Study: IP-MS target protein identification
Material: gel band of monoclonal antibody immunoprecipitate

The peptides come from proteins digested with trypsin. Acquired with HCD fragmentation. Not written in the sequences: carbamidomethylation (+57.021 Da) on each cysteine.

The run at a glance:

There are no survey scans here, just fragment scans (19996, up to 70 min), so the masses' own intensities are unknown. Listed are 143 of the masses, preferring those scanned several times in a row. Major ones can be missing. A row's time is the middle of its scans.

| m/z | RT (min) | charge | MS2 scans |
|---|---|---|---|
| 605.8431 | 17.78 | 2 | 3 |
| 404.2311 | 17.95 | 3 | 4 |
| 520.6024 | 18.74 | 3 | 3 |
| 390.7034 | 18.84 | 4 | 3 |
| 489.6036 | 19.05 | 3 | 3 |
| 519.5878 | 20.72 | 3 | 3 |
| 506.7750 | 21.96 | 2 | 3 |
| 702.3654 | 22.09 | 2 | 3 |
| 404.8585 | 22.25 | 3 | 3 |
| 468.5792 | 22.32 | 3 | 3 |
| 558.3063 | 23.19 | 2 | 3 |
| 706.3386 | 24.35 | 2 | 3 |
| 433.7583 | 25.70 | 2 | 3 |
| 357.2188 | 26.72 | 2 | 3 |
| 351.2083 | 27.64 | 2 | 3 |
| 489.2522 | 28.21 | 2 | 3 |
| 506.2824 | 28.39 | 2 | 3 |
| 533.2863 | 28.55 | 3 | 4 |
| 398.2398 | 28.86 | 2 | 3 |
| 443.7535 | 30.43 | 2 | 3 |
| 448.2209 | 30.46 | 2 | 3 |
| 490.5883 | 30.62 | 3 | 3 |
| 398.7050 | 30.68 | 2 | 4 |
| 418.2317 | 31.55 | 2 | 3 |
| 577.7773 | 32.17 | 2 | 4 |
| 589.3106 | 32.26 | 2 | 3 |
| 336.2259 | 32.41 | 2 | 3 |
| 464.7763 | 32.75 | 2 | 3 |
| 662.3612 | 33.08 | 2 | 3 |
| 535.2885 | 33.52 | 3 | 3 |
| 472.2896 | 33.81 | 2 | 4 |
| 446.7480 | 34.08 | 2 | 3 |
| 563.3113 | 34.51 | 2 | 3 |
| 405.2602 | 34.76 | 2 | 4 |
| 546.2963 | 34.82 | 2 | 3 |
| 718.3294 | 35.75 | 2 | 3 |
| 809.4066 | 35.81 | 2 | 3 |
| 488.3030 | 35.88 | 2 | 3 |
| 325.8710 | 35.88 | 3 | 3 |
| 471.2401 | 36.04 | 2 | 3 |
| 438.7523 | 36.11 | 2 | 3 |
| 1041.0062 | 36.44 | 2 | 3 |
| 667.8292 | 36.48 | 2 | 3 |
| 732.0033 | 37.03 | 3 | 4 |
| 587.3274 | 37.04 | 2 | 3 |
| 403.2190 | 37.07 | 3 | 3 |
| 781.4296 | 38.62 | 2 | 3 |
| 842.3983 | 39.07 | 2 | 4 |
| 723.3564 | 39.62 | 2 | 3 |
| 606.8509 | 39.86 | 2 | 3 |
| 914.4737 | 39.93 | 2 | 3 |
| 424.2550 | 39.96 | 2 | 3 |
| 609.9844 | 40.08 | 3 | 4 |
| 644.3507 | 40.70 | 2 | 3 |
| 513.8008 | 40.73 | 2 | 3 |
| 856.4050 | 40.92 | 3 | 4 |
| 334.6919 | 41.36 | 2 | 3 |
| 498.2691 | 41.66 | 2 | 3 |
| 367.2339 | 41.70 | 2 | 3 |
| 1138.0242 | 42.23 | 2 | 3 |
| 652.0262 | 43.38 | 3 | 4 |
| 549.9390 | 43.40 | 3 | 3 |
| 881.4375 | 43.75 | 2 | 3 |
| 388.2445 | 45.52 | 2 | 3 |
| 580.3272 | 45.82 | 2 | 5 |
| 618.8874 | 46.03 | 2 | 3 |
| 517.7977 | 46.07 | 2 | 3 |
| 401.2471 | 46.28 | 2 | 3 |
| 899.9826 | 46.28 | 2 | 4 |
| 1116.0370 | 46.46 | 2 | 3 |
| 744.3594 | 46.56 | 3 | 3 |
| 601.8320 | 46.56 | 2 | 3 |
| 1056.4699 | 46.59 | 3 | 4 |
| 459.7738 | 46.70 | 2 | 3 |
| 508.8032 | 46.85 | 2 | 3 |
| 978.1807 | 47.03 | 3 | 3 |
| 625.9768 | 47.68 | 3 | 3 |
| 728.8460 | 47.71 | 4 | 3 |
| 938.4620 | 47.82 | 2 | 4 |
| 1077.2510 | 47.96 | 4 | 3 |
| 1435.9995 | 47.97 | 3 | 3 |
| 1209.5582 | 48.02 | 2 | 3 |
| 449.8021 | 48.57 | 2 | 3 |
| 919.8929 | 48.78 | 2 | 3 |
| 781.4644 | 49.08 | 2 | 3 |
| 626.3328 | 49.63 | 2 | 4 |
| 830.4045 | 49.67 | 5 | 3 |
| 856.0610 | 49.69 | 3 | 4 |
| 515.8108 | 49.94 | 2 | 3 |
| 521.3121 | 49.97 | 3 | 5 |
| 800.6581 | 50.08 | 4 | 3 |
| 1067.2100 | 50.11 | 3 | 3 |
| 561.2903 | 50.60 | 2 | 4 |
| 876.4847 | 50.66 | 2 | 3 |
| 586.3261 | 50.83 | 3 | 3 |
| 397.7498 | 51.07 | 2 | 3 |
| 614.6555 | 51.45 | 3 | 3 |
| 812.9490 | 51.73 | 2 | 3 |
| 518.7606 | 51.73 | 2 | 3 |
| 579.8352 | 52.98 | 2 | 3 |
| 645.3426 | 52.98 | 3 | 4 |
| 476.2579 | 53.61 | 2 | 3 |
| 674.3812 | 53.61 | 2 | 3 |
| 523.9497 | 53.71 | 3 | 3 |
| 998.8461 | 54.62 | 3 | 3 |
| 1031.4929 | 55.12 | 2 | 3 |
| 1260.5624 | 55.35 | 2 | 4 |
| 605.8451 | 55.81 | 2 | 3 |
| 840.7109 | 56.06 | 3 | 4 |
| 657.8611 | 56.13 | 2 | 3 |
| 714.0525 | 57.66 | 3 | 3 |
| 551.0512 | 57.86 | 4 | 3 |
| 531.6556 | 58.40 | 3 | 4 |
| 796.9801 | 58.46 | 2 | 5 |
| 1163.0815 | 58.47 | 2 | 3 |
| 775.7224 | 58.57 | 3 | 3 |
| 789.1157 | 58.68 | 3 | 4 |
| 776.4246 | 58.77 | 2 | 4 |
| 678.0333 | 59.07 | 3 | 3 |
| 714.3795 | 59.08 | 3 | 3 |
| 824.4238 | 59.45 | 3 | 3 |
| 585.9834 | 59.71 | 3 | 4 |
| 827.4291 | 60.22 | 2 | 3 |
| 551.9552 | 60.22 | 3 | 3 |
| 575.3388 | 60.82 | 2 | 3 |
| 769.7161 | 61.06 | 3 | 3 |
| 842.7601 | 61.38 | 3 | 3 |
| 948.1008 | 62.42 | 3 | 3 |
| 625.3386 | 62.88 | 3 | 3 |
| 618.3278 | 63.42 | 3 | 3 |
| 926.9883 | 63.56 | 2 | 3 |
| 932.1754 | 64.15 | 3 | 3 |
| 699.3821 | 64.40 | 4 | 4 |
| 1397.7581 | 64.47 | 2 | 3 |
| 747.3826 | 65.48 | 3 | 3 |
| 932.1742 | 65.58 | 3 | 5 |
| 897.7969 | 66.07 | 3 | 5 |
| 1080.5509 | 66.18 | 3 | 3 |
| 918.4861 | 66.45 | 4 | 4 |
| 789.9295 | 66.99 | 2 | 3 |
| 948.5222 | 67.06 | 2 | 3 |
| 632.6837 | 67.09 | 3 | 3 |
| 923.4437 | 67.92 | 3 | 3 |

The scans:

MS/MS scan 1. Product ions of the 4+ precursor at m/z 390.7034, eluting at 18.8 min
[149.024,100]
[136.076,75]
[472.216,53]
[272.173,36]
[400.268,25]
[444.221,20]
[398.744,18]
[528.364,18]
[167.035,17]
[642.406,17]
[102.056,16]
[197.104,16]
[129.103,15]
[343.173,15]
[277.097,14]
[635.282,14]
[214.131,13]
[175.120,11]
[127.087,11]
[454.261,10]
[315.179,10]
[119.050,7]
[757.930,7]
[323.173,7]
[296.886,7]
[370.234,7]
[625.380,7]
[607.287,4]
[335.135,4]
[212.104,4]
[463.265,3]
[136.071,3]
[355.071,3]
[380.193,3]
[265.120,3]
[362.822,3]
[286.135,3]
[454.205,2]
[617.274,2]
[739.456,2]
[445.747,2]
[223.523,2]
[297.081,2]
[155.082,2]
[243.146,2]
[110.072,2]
Labelled peaks:
102.06 imm(E)
127.09 int GP-CO
136.08 imm(Y)
155.08 int GP
175.12 y_1
197.10 b_2-NH3
212.10 int PN
214.13 b_2
243.15 int NK
272.17 y_2
315.18 a_3
343.17 b_3
370.23 y_6++
398.74 y_7++
400.27 y_3
444.22 a_4
454.21 b_4-H2O
454.26 y_8-H2O++
463.27 y_8++
472.22 b_4
528.36 y_4
607.29 a_5
617.27 b_5-H2O
625.38 y_5-NH3
635.28 b_5
642.41 y_5
739.46 y_6
Possible identities: {"GREEYEGPNKKPR": "very strong"}

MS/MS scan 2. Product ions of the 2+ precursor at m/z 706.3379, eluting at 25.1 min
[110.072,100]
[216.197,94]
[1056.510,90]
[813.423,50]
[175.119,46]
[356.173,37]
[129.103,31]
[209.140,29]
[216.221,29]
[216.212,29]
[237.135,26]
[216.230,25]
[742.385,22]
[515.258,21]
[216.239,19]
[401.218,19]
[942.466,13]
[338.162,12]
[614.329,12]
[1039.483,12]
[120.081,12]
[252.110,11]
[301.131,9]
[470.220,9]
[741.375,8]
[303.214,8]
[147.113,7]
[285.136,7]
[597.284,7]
Labelled peaks:
110.07 imm(H)
120.08 imm(F)
175.12 y_1
252.11 int HN
285.14 int FH
338.16 b_3-H2O
356.17 b_3
401.22 y_3
470.22 b_4
515.26 y_4
597.28 y_10++
614.33 y_5
742.39 y_6
813.42 y_7
942.47 y_8
1039.48 y_9-NH3
1056.51 y_9
Possible identities: {"AFHNEAQVNPER": "very strong"}

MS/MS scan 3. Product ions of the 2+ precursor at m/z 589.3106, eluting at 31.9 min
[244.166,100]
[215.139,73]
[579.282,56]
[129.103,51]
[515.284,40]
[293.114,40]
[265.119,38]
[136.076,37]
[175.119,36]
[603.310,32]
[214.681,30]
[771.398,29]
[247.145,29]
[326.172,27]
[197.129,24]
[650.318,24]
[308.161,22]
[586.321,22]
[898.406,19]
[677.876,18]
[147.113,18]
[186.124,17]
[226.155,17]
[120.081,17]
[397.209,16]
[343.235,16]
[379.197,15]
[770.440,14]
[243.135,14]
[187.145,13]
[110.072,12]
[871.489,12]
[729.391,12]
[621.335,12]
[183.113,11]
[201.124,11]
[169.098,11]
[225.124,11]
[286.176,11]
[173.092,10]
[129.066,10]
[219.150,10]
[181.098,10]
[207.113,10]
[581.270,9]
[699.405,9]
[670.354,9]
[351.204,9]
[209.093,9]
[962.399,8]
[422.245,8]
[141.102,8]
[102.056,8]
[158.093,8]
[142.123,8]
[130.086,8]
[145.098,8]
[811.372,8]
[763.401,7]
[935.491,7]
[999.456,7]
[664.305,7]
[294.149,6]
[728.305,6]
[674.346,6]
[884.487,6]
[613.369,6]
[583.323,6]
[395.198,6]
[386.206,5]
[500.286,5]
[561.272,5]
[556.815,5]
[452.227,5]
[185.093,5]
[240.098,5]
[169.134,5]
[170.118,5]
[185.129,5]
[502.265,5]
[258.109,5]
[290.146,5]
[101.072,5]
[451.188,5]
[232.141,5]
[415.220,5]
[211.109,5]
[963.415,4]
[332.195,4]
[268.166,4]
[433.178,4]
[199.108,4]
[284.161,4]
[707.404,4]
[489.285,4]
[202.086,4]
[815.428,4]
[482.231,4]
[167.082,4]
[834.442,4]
Labelled peaks:
102.06 a_1
129.10 y_1-H2O
130.09 y_1-NH3
147.11 y_1
215.14 a_2
225.12 b_2-H2O
243.14 b_2
268.17 int ITA-H2O
286.18 int ITA
290.15 y_5++
294.15 y_2
326.17 b_3-H2O
395.20 y_3
397.21 b_4-H2O
415.22 b_4
433.18 int PSTM[Oxidation]
482.23 y_4
515.28 y_5-CH4SO
561.27 y_5-H2O
579.28 y_5
586.32 y_6-CH4SO
650.32 y_6
699.41 y_7-CH4SO
763.40 y_7
770.44 y_8-CH4SO
834.44 y_8
871.49 y_9-CH4SO
884.49 b_9
935.49 y_9
Possible identities: {"EITALAPSTM[Oxidation]K": "very strong"}

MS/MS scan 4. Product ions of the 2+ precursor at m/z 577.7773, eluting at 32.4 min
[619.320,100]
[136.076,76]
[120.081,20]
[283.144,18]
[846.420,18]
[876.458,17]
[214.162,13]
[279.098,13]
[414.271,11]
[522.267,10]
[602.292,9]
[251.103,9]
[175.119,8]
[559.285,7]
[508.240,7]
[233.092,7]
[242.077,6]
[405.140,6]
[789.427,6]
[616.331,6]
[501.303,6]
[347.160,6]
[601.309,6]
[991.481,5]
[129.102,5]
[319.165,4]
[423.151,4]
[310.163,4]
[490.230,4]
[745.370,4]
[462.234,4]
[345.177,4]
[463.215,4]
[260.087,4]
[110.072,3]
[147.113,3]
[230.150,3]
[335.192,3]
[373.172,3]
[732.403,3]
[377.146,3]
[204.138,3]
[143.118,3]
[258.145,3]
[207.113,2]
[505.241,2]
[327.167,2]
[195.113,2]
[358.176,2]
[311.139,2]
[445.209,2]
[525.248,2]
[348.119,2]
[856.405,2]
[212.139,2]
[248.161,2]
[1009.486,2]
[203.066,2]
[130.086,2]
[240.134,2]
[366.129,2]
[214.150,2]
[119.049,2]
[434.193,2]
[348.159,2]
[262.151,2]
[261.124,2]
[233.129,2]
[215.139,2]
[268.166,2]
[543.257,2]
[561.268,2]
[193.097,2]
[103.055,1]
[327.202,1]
Labelled peaks:
136.08 imm(Y)
175.12 y_1
195.11 int PP
203.07 int DS
233.13 int PY-CO
240.13 int SGI-H2O
242.08 int DSG-H2O
251.10 a_2
258.15 int SGI
260.09 int DSG
261.12 int PY
262.15 y_2
268.17 int GIP
279.10 b_2
310.16 y_5++
348.12 b_3-H2O
358.18 int PPY
366.13 b_3
373.17 int DSGI
405.14 b_4-H2O
423.15 b_4
445.21 int PPYS
505.24 y_4-NH3
522.27 y_4
601.31 y_5-H2O
602.29 y_5-NH3
619.32 y_5
732.40 y_6
789.43 y_7
876.46 y_8
991.48 y_9
Possible identities: {"YDSGIPPYSR": "very strong"}

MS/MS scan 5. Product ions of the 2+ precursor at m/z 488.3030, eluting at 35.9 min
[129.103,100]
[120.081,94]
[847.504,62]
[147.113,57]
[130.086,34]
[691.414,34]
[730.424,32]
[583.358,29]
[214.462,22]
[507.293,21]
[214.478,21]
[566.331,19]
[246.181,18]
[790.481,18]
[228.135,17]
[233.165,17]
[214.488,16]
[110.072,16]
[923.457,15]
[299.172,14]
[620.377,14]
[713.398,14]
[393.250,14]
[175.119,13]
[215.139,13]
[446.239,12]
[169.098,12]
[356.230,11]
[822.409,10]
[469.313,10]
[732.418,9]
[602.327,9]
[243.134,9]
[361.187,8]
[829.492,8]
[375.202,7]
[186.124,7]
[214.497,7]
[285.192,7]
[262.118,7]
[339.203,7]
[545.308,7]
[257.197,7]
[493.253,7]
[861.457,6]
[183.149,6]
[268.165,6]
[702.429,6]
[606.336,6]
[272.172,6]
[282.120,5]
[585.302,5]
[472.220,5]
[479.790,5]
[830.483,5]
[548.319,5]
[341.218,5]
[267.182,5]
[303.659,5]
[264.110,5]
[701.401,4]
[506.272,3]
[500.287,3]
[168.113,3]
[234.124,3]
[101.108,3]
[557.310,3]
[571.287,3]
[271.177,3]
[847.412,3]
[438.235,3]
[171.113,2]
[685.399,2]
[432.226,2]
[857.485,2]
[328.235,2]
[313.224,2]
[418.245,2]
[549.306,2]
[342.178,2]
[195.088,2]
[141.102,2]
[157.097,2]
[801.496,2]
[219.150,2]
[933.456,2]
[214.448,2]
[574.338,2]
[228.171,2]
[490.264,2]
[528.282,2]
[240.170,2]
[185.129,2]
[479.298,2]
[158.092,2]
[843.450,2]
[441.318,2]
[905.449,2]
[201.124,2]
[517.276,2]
Labelled peaks:
101.11 a_1
120.08 imm(F)
129.10 y_1-H2O
130.09 y_1-NH3
147.11 y_1
157.10 int GV
168.11 b_2-H2O
169.10 b_2-NH3
171.11 int VA
185.13 int AI
186.12 b_2
228.14 int IN
228.17 y_2-H2O
234.12 int NF-CO
246.18 y_2
257.20 a_3
262.12 int NF
267.18 b_3-H2O
268.17 b_3-NH3
285.19 b_3
299.17 int AIN
328.24 a_4
339.20 b_4-NH3
341.22 int GVAI
356.23 b_4
361.19 int NFV
375.20 int INF
393.25 y_3
441.32 a_5
446.24 int AINF
469.31 b_5
479.30 parent-H2O++
479.79 parent-NH3++
490.26 y_4-NH3
507.29 y_4
566.33 b_6-NH3
583.36 b_6
620.38 y_5
691.41 y_6
702.43 a_7
713.40 b_7-NH3
730.42 b_7
790.48 y_7
801.50 a_8
829.49 b_8
830.48 y_8-NH3
847.50 y_8
Possible identities: {"KGVAINFVK": "very strong"}

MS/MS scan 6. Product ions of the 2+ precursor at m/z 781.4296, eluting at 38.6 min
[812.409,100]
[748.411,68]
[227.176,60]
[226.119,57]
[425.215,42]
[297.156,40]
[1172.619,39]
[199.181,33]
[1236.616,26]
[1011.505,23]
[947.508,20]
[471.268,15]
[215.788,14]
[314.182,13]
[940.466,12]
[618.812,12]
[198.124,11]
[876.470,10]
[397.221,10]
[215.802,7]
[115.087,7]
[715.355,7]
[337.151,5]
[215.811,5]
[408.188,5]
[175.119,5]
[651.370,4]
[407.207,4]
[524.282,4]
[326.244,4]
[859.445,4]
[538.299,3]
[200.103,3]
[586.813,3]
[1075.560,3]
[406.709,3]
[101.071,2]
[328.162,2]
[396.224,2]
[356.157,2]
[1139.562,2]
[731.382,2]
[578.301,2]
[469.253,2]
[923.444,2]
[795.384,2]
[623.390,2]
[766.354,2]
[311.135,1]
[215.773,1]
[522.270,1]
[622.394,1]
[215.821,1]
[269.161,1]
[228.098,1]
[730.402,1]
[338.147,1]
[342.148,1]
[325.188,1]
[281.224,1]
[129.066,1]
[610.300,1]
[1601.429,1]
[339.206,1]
Labelled peaks:
101.07 imm(Q)
175.12 y_1
198.12 int PQ-CO
199.18 a_2
200.10 int QA
226.12 int PQ
227.18 b_2
297.16 int PQA
325.19 int VPQ
326.24 b_3
328.16 int QAQ
342.15 int PPM[Oxidation]
396.22 int VPQA
406.71 y_7++
425.22 int PQAQ
471.27 y_4
522.27 int PQAQP
586.81 y_11-CH4SO++
610.30 y_11-NH3++
618.81 y_11++
622.39 b_6
715.36 y_6
748.41 y_7-CH4SO
795.38 y_7-NH3
812.41 y_7
876.47 y_8-CH4SO
923.44 y_8-NH3
940.47 y_8
947.51 y_9-CH4SO
1011.51 y_9
1075.56 y_10-CH4SO
1139.56 y_10
1172.62 y_11-CH4SO
1236.62 y_11
Possible identities: {"LLVPQAQPPM[Oxidation]PAQR": "very strong"}

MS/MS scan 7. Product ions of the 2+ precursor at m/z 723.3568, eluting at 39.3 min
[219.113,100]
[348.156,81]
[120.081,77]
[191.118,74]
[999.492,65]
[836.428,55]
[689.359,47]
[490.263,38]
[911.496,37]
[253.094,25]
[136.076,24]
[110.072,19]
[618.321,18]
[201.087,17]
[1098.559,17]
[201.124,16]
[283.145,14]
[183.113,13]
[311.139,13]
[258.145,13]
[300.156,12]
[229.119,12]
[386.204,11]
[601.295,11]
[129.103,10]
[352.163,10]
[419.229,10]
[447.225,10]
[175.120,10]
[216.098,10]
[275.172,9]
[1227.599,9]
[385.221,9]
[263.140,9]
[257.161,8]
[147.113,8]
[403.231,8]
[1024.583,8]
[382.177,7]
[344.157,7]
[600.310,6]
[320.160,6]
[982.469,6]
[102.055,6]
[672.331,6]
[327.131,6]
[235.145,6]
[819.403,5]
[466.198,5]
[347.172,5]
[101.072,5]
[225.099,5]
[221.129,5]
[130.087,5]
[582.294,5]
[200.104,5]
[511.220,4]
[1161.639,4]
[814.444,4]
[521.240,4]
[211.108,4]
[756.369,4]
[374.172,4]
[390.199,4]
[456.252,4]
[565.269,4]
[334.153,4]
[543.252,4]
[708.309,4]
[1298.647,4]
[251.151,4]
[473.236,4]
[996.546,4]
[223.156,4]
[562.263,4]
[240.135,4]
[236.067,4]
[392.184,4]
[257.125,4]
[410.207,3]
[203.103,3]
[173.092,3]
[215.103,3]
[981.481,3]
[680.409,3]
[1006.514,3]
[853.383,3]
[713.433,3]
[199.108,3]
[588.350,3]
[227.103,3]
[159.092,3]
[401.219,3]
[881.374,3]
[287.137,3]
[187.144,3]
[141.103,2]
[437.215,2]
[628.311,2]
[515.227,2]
Labelled peaks:
101.07 imm(Q)
102.06 imm(E)
120.08 imm(F)
129.10 y_1-H2O
130.09 y_1-NH3
136.08 imm(Y)
147.11 y_1
173.09 int AE-CO
191.12 a_2
200.10 int AQ
201.09 int AE
201.12 int EV-CO
211.11 int EV-H2O
216.10 int QS
219.11 b_2
229.12 int EV
235.15 int VY-CO
257.13 int QQ
257.16 y_2-H2O
258.15 y_2-NH3
263.14 int VY
275.17 y_2
283.15 int YF-CO
287.14 int AQS
300.16 int AEV
311.14 int YF
320.16 a_3
344.16 int QSQ
347.17 int FAQ
348.16 b_3
374.17 int EVY-H2O
382.18 int YFA
385.22 y_3-H2O
386.20 y_3-NH3
392.18 int EVY
403.23 y_3
410.21 y_7-NH3++
419.23 a_4
447.23 b_4
473.24 y_4-NH3
490.26 y_4
600.31 y_5-H2O
601.30 y_5-NH3
618.32 y_5
672.33 y_6-NH3
689.36 y_6
819.40 y_7-NH3
836.43 y_7
981.48 y_8-H2O
982.47 y_8-NH3
999.49 y_8
1098.56 y_9
1227.60 y_10
1298.65 y_11
Possible identities: {"FAEVYFAQSQQK": "very strong"}
Another precursor seems to contribute: DHVYLQLHHLPPEQLATR (3+, m/z 723.05): y_1 175.12, b_2 253.09, b_3 352.16, b_4 515.23, y_5 588.35, b_5 628.31, b_6 756.37, y_7 814.44, y_8 911.50, b_8 1006.51, y_9 1024.58, y_10 1161.64

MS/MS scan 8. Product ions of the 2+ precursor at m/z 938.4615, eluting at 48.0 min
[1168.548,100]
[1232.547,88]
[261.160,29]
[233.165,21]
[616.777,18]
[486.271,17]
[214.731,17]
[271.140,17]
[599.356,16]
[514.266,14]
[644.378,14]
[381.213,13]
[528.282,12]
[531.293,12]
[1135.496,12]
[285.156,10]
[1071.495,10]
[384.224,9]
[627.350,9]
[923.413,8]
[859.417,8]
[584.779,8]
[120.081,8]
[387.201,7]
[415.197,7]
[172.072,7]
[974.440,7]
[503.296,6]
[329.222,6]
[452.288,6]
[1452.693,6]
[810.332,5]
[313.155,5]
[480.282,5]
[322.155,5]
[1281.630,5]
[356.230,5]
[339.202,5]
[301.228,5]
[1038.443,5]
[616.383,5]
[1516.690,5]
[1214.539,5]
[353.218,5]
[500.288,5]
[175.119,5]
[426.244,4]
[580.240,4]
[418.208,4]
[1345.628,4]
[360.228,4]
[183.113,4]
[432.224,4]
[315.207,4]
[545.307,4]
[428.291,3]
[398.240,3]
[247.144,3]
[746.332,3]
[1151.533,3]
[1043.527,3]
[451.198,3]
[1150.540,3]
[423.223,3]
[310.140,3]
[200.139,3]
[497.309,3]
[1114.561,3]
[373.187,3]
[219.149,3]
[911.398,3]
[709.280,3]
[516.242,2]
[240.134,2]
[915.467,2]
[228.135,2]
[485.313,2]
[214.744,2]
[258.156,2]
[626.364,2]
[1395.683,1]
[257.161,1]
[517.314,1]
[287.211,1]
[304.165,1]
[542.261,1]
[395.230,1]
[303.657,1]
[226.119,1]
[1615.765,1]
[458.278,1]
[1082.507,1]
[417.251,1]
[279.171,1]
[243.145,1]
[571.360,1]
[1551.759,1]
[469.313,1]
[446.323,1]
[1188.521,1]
Labelled peaks:
120.08 imm(F)
175.12 y_1
233.17 a_2
258.16 y_2-CH4SO
261.16 b_2
271.14 int VGN
285.16 int GNL
304.17 int FVG
310.14 int PPD
322.16 y_2
360.23 b_3
384.22 int VGNL
387.20 y_3-CH4SO
417.25 b_4
418.21 int FVGN
423.22 int LPPD
451.20 y_3
503.30 a_5
514.27 b_5-NH3
516.24 y_4-CH4SO
531.29 b_5
580.24 y_4
584.78 y_10-CH4SO++
616.38 a_6
616.78 y_10++
626.36 b_6-H2O
627.35 b_6-NH3
644.38 b_6
709.28 y_5
746.33 y_6-CH4SO
810.33 y_6
859.42 y_7-CH4SO
923.41 y_7
974.44 y_8-CH4SO
1038.44 y_8
1071.50 y_9-CH4SO
1135.50 y_9
1168.55 y_10-CH4SO
1214.54 y_10-H2O
1232.55 y_10
1281.63 y_11-CH4SO
1345.63 y_11
1395.68 y_12-CH4SO
1452.69 y_13-CH4SO
1516.69 y_13
1551.76 y_14-CH4SO
1615.77 y_14
Possible identities: {"LFVGNLPPDITEEEM[Oxidation]R": "very strong"}

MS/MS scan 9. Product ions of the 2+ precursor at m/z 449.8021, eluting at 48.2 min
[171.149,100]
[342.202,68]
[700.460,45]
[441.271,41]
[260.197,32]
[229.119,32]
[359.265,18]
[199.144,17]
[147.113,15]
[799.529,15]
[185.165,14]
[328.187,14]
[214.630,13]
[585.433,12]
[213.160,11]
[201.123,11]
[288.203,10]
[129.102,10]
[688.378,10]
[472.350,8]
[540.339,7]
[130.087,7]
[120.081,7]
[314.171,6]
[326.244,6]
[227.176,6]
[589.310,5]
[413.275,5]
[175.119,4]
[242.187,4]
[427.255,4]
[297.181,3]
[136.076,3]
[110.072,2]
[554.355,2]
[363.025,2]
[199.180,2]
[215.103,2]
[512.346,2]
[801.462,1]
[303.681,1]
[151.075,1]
Labelled peaks:
129.10 y_1-H2O
130.09 y_1-NH3
147.11 y_1
171.15 a_2
185.17 int LV-CO
199.14 b_2
199.18 int LL-CO
201.12 int DL-CO
213.16 int LV
215.10 int VD
227.18 int LL
229.12 int DL
242.19 y_2-H2O
260.20 y_2
314.17 b_3
326.24 int LLV
328.19 int VDL
342.20 int DLL
359.27 y_3
427.26 b_4
441.27 int VDLL
472.35 y_4
512.35 a_5
540.34 b_5
585.43 y_5
700.46 y_6
799.53 y_7
Possible identities: {"VVDLLVIK": "very strong"}

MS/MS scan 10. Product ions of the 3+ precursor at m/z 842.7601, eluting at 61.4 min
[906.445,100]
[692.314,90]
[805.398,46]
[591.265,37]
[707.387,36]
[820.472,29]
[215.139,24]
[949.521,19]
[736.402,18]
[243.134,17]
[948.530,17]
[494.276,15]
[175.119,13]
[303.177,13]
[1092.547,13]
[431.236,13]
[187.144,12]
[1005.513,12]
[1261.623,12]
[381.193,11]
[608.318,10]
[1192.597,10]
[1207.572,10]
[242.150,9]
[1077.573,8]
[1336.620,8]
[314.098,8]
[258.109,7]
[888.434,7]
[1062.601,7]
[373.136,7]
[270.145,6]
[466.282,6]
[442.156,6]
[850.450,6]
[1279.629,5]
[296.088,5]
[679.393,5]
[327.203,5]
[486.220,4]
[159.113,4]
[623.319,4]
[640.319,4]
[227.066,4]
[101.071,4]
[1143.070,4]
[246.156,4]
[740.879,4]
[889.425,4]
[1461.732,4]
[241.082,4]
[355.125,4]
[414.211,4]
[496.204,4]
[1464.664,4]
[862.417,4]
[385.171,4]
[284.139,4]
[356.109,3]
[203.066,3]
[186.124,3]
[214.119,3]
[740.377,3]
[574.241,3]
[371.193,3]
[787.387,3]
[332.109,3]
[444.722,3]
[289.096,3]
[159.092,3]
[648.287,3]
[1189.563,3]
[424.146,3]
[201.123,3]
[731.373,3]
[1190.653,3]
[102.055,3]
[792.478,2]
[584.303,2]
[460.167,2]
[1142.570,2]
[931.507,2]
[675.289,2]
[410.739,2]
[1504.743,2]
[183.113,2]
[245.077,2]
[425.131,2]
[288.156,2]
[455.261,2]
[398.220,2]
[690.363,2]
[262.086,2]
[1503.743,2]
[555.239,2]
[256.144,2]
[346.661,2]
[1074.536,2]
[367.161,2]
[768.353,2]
Labelled peaks:
101.07 imm(Q)
102.06 imm(E)
159.09 imm(W)
175.12 y_1
183.11 int VT-H2O
186.12 int NV-CO
201.12 int VT
203.07 int DS
214.12 int NV
215.14 a_2
227.07 int ED-H2O
242.15 int LQ
243.13 b_2
245.08 int ED
246.16 y_2
256.14 int PW-CO
258.11 int QE
262.09 int TC
270.15 int SVT-H2O
284.14 int PW
288.16 int SVT
289.10 int CQ
303.18 y_3
314.10 int EDS-H2O
327.20 int INV
332.11 int EDS
346.66 y_6++
355.13 int QED-H2O
371.19 int LQE
373.14 int QED
381.19 int PPW
414.21 y_4-NH3
431.24 y_4
444.72 y_8-H2O++
455.26 int NVLQ
460.17 int QEDS
486.22 int LQED
494.28 int PPWI
574.24 y_5-NH3
591.27 y_5
608.32 int PPWIN
623.32 b_5
675.29 y_6-NH3
692.31 y_6
707.39 int PPWINV
736.40 b_6
787.39 y_7-H2O
805.40 y_7
850.45 b_7
888.43 y_8-H2O
889.43 y_8-NH3
906.45 y_8
931.51 b_8-H2O
949.52 b_8
1005.51 y_9
1062.60 b_9
1074.54 y_10-H2O
1092.55 y_10
1142.57 y_20++
1143.07 y_20++ iso1
1189.56 y_11-H2O
1190.65 b_10
1207.57 y_11
1336.62 y_12
1464.66 y_13
1503.74 b_13-H2O
1504.74 b_13-NH3
Possible identities: {"LEPPWINVLQEDSVTLTCQGAR": "very strong"}

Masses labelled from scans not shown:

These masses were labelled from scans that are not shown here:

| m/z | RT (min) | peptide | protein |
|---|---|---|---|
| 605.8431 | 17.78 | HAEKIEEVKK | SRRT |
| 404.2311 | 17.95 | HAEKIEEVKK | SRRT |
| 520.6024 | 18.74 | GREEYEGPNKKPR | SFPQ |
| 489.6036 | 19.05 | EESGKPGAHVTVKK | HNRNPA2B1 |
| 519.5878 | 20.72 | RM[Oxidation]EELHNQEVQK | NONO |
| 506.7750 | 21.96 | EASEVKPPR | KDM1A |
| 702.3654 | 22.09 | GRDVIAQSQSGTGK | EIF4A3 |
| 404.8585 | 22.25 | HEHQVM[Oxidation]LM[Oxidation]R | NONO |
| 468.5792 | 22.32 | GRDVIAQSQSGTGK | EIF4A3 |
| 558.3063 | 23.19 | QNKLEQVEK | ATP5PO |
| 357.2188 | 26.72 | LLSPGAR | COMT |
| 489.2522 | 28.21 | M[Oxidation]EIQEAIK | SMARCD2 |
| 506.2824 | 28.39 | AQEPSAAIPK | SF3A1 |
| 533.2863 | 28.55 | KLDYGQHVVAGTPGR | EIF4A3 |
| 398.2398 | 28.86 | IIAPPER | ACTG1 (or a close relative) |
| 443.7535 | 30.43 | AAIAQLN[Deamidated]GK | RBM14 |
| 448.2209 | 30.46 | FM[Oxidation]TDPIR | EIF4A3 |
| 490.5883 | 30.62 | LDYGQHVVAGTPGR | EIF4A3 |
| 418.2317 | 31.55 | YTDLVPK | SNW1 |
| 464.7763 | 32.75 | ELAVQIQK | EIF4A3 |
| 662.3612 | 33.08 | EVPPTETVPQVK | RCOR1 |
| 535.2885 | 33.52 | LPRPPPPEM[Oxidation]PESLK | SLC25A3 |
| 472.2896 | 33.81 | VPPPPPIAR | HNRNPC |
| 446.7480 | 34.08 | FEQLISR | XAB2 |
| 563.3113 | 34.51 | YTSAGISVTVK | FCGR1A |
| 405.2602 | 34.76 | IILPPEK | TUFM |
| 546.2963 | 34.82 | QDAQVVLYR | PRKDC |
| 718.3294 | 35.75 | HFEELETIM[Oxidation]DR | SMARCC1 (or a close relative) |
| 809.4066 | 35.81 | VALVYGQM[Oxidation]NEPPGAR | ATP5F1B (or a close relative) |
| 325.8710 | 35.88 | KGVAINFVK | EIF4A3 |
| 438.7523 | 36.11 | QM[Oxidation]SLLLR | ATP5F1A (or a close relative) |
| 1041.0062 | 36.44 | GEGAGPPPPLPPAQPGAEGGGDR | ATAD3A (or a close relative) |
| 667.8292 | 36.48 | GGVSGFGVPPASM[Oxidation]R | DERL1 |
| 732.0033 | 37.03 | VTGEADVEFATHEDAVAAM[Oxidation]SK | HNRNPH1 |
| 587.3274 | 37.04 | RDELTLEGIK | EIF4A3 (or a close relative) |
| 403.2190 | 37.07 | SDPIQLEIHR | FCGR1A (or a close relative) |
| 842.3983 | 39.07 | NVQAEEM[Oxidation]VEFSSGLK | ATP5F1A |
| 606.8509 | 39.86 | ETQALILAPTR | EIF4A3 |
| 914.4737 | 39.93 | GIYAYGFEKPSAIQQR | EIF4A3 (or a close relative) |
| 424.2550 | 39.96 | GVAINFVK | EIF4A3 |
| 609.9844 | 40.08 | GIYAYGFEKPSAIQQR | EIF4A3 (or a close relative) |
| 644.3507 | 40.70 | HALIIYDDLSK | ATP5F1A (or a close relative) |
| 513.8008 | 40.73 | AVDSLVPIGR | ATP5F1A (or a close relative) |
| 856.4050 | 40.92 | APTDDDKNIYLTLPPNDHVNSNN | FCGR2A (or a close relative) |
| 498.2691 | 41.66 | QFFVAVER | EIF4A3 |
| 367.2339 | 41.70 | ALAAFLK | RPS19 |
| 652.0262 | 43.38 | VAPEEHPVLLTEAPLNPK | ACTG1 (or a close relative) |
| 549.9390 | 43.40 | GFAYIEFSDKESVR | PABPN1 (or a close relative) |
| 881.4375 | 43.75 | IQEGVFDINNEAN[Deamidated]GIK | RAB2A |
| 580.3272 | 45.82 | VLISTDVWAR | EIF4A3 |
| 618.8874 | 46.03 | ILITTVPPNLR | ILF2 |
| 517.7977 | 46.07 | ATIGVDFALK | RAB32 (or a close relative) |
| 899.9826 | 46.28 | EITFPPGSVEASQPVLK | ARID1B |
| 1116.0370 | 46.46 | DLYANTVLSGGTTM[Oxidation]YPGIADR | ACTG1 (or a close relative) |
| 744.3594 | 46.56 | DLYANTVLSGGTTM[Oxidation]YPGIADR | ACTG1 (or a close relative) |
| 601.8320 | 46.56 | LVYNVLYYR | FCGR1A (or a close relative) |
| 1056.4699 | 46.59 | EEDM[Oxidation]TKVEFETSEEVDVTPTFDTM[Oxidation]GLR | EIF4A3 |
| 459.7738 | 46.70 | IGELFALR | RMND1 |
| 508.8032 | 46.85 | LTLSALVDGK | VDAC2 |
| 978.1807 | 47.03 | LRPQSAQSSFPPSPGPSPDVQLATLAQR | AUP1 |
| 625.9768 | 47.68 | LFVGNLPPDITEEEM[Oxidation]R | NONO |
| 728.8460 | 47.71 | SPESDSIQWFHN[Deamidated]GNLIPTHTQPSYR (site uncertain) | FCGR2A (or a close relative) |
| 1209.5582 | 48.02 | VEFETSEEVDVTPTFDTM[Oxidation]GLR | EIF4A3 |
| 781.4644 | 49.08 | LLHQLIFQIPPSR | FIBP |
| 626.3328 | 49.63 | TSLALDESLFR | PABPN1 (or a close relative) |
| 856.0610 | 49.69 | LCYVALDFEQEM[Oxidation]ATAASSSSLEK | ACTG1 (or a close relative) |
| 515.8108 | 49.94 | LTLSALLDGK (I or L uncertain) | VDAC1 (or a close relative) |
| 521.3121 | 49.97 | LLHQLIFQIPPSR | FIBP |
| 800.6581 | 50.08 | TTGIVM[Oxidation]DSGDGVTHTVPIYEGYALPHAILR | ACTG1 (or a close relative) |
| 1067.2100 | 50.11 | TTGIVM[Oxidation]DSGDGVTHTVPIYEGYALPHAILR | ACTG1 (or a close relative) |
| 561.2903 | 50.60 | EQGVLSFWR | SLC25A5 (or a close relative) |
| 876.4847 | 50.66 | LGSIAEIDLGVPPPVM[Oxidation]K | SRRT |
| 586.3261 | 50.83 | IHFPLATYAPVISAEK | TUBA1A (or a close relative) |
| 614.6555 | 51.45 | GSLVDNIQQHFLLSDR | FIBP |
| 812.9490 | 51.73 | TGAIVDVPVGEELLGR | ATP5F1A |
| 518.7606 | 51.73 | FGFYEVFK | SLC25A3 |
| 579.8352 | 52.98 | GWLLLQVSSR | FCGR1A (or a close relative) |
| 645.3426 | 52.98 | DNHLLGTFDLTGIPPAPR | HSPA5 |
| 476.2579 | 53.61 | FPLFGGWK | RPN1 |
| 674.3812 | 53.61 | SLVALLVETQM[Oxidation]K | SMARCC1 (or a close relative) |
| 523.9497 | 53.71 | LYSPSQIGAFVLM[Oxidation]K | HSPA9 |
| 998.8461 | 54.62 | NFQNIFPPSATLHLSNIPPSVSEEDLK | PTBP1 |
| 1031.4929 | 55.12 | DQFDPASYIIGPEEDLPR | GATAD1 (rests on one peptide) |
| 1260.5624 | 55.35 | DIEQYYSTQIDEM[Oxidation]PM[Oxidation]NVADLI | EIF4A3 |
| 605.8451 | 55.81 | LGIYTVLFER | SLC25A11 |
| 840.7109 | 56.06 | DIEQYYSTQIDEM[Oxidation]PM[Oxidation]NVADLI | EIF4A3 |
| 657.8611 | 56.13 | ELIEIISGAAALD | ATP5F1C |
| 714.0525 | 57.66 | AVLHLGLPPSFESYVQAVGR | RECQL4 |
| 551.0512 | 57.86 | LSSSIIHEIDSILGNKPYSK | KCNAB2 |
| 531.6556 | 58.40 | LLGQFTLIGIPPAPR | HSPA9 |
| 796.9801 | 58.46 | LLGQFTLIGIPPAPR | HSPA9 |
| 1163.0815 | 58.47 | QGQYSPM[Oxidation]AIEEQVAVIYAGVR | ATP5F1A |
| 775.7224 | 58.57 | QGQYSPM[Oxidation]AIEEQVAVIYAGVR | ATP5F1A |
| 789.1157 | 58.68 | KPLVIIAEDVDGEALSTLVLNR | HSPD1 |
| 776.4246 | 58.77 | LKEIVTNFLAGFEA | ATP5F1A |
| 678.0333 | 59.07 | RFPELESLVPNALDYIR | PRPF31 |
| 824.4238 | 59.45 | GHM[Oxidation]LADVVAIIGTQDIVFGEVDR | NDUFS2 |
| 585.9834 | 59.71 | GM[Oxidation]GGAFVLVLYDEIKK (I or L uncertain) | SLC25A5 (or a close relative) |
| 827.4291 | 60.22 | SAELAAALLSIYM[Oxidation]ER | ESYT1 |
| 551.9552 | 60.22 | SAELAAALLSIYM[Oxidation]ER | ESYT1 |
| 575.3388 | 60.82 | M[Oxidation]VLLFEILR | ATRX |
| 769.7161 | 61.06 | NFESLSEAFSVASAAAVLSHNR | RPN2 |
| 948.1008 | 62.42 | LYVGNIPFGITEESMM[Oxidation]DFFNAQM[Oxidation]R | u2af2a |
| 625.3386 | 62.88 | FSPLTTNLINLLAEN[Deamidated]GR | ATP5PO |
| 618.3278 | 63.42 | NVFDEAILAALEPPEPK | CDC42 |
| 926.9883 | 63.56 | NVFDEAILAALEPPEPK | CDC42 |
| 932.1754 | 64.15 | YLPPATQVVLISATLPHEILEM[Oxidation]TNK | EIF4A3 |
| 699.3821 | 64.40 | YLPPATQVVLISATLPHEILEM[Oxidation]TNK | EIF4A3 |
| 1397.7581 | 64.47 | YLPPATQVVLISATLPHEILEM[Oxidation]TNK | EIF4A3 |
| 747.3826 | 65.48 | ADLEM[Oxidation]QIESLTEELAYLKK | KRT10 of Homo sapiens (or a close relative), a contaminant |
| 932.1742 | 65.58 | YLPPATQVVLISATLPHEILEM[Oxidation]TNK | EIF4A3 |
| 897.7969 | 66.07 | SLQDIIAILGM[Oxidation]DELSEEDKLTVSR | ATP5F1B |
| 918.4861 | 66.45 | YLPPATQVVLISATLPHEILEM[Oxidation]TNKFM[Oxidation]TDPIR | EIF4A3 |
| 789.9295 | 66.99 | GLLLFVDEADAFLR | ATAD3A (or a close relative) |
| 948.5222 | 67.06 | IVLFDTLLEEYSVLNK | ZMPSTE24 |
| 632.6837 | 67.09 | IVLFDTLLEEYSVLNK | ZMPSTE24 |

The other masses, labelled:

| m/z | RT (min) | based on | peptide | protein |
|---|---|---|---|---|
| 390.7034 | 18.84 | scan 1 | GREEYEGPNKKPR | SFPQ |
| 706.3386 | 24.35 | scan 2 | AFHNEAQVNPER | TCP1 |
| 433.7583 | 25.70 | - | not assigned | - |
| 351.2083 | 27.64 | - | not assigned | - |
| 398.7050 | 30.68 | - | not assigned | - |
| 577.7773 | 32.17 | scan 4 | YDSGIPPYSR | KCNAB2 |
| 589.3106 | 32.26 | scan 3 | EITALAPSTM[Oxidation]K | ACTG1 (or a close relative) |
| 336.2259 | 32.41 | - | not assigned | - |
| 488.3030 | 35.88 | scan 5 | KGVAINFVK | EIF4A3 |
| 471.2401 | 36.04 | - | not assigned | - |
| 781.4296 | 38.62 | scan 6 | LLVPQAQPPM[Oxidation]PAQR | SMARCD2 |
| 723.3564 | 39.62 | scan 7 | FAEVYFAQSQQK | MLEC |
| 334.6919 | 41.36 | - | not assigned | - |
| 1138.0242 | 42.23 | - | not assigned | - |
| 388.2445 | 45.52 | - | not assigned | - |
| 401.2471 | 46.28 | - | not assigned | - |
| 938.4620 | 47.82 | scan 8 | LFVGNLPPDITEEEM[Oxidation]R | NONO |
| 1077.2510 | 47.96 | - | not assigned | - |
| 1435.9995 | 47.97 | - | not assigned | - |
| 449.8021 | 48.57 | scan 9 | VVDLLVIK | NDUFA6 |
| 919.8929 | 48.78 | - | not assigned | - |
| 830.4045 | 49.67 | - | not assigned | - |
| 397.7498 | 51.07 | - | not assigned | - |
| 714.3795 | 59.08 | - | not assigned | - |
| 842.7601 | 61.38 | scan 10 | LEPPWINVLQEDSVTLTCQGAR | FCGR2A |
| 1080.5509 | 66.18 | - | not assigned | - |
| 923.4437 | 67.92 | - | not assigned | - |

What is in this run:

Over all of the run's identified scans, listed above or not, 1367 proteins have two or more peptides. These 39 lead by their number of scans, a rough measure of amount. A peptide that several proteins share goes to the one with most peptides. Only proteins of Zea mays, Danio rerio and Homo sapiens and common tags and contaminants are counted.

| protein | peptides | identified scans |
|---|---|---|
| Eukaryotic initiation factor 4A-III (EIF4A3, P38919, Homo sapiens) | 52 | 256 |
| DNA-dependent protein kinase catalytic subunit (PRKDC, P78527, Homo sapiens) | 135 | 169 |
| U5 small nuclear ribonucleoprotein 200 kDa helicase (SNRNP200, O75643, Homo sapiens) | 95 | 131 |
| ATP synthase F(1) complex subunit alpha, mitochondrial (ATP5F1A, P25705, Homo sapiens) | 41 | 118 |
| Pre-mRNA-processing-splicing factor 8 (PRPF8, Q6P2Q9, Homo sapiens) | 86 | 107 |
| Actin, cytoplasmic 2 (ACTG1, P63261, Homo sapiens) (or a close relative) | 29 | 95 |
| SWI/SNF complex subunit SMARCC1 (SMARCC1, Q92922, Homo sapiens) | 53 | 92 |
| 60 kDa heat shock protein, mitochondrial (HSPD1, P10809, Homo sapiens) | 43 | 92 |
| ATP synthase F(1) complex subunit beta, mitochondrial (ATP5F1B, P06576, Homo sapiens) | 29 | 86 |
| ADP/ATP translocase 2 (SLC25A5, P05141, Homo sapiens) | 31 | 85 |
| Serrate RNA effector molecule homolog (SRRT, Q9BXP5, Homo sapiens) | 46 | 80 |
| Stress-70 protein, mitochondrial (HSPA9, P38646, Homo sapiens) | 39 | 78 |
| SWI/SNF-related matrix-associated actin-dependent regulator of chromatin subfamily A member 4 (SMARCA4, P51532, Homo sapiens) | 54 | 77 |
| Leucine-rich PPR motif-containing protein, mitochondrial (LRPPRC, P42704, Homo sapiens) | 51 | 76 |
| Transcriptional regulator ATRX (ATRX, P46100, Homo sapiens) | 54 | 74 |
| Lysine-specific histone demethylase 1A (KDM1A, O60341, Homo sapiens) | 38 | 74 |
| Cleavage and polyadenylation specificity factor subunit 1 (CPSF1, Q10570, Homo sapiens) | 51 | 73 |
| Splicing factor, proline- and glutamine-rich (SFPQ, P23246, Homo sapiens) | 25 | 73 |
| Splicing factor 3B subunit 1 (SF3B1, O75533, Homo sapiens) | 50 | 71 |
| 116 kDa U5 small nuclear ribonucleoprotein component (EFTUD2, Q15029, Homo sapiens) | 43 | 71 |
| Extended synaptotagmin-1 (ESYT1, Q9BSJ8, Homo sapiens) | 46 | 67 |
| Deoxynucleoside triphosphate triphosphohydrolase SAMHD1 (SAMHD1, Q9Y3Z3, Homo sapiens) | 40 | 67 |
| AT-rich interactive domain-containing protein 1A (ARID1A, O14497, Homo sapiens) | 44 | 66 |
| SWI/SNF complex subunit SMARCC2 (SMARCC2, Q8TAQ2, Homo sapiens) | 43 | 65 |
| RNA helicase aquarius (AQR, O60306, Homo sapiens) | 50 | 64 |
| Nucleolar complex protein 4 homolog (NOC4L, Q9BVI4, Homo sapiens) | 33 | 64 |
| Lamin-B1 (LMNB1, P20700, Homo sapiens) | 44 | 62 |
| Pre-mRNA-splicing factor CWC22 homolog (CWC22, Q9HCG8, Homo sapiens) | 37 | 61 |
| High affinity immunoglobulin gamma Fc receptor I (FCGR1A, P12314, Homo sapiens) | 27 | 60 |
| Trifunctional enzyme subunit alpha, mitochondrial (HADHA, P40939, Homo sapiens) | 35 | 59 |
| Dolichyl-diphosphooligosaccharide--protein glycosyltransferase subunit 1 (RPN1, P04843, Homo sapiens) | 35 | 58 |
| Non-POU domain-containing octamer-binding protein (NONO, Q15233, Homo sapiens) | 26 | 58 |
| Pre-mRNA-splicing factor SYF1 (XAB2, Q9HCS7, Homo sapiens) | 37 | 57 |
| C2 domain-containing protein 5 (C2CD5, Q86YS7, Homo sapiens) | 39 | 56 |
| Genetic suppressor element 1 (GSE1, Q14687, Homo sapiens) | 35 | 56 |
| Elongation factor Tu, mitochondrial (TUFM, P49411, Homo sapiens) | 32 | 56 |
| Heterogeneous nuclear ribonucleoproteins A2/B1 (HNRNPA2B1, P22626, Homo sapiens) | 27 | 56 |
| SWI/SNF-related matrix-associated actin-dependent regulator of chromatin subfamily D member 2 (SMARCD2, Q92925, Homo sapiens) | 33 | 55 |
| Heat shock cognate 71 kDa protein (HSPA8, P11142, Homo sapiens) | 32 | 54 |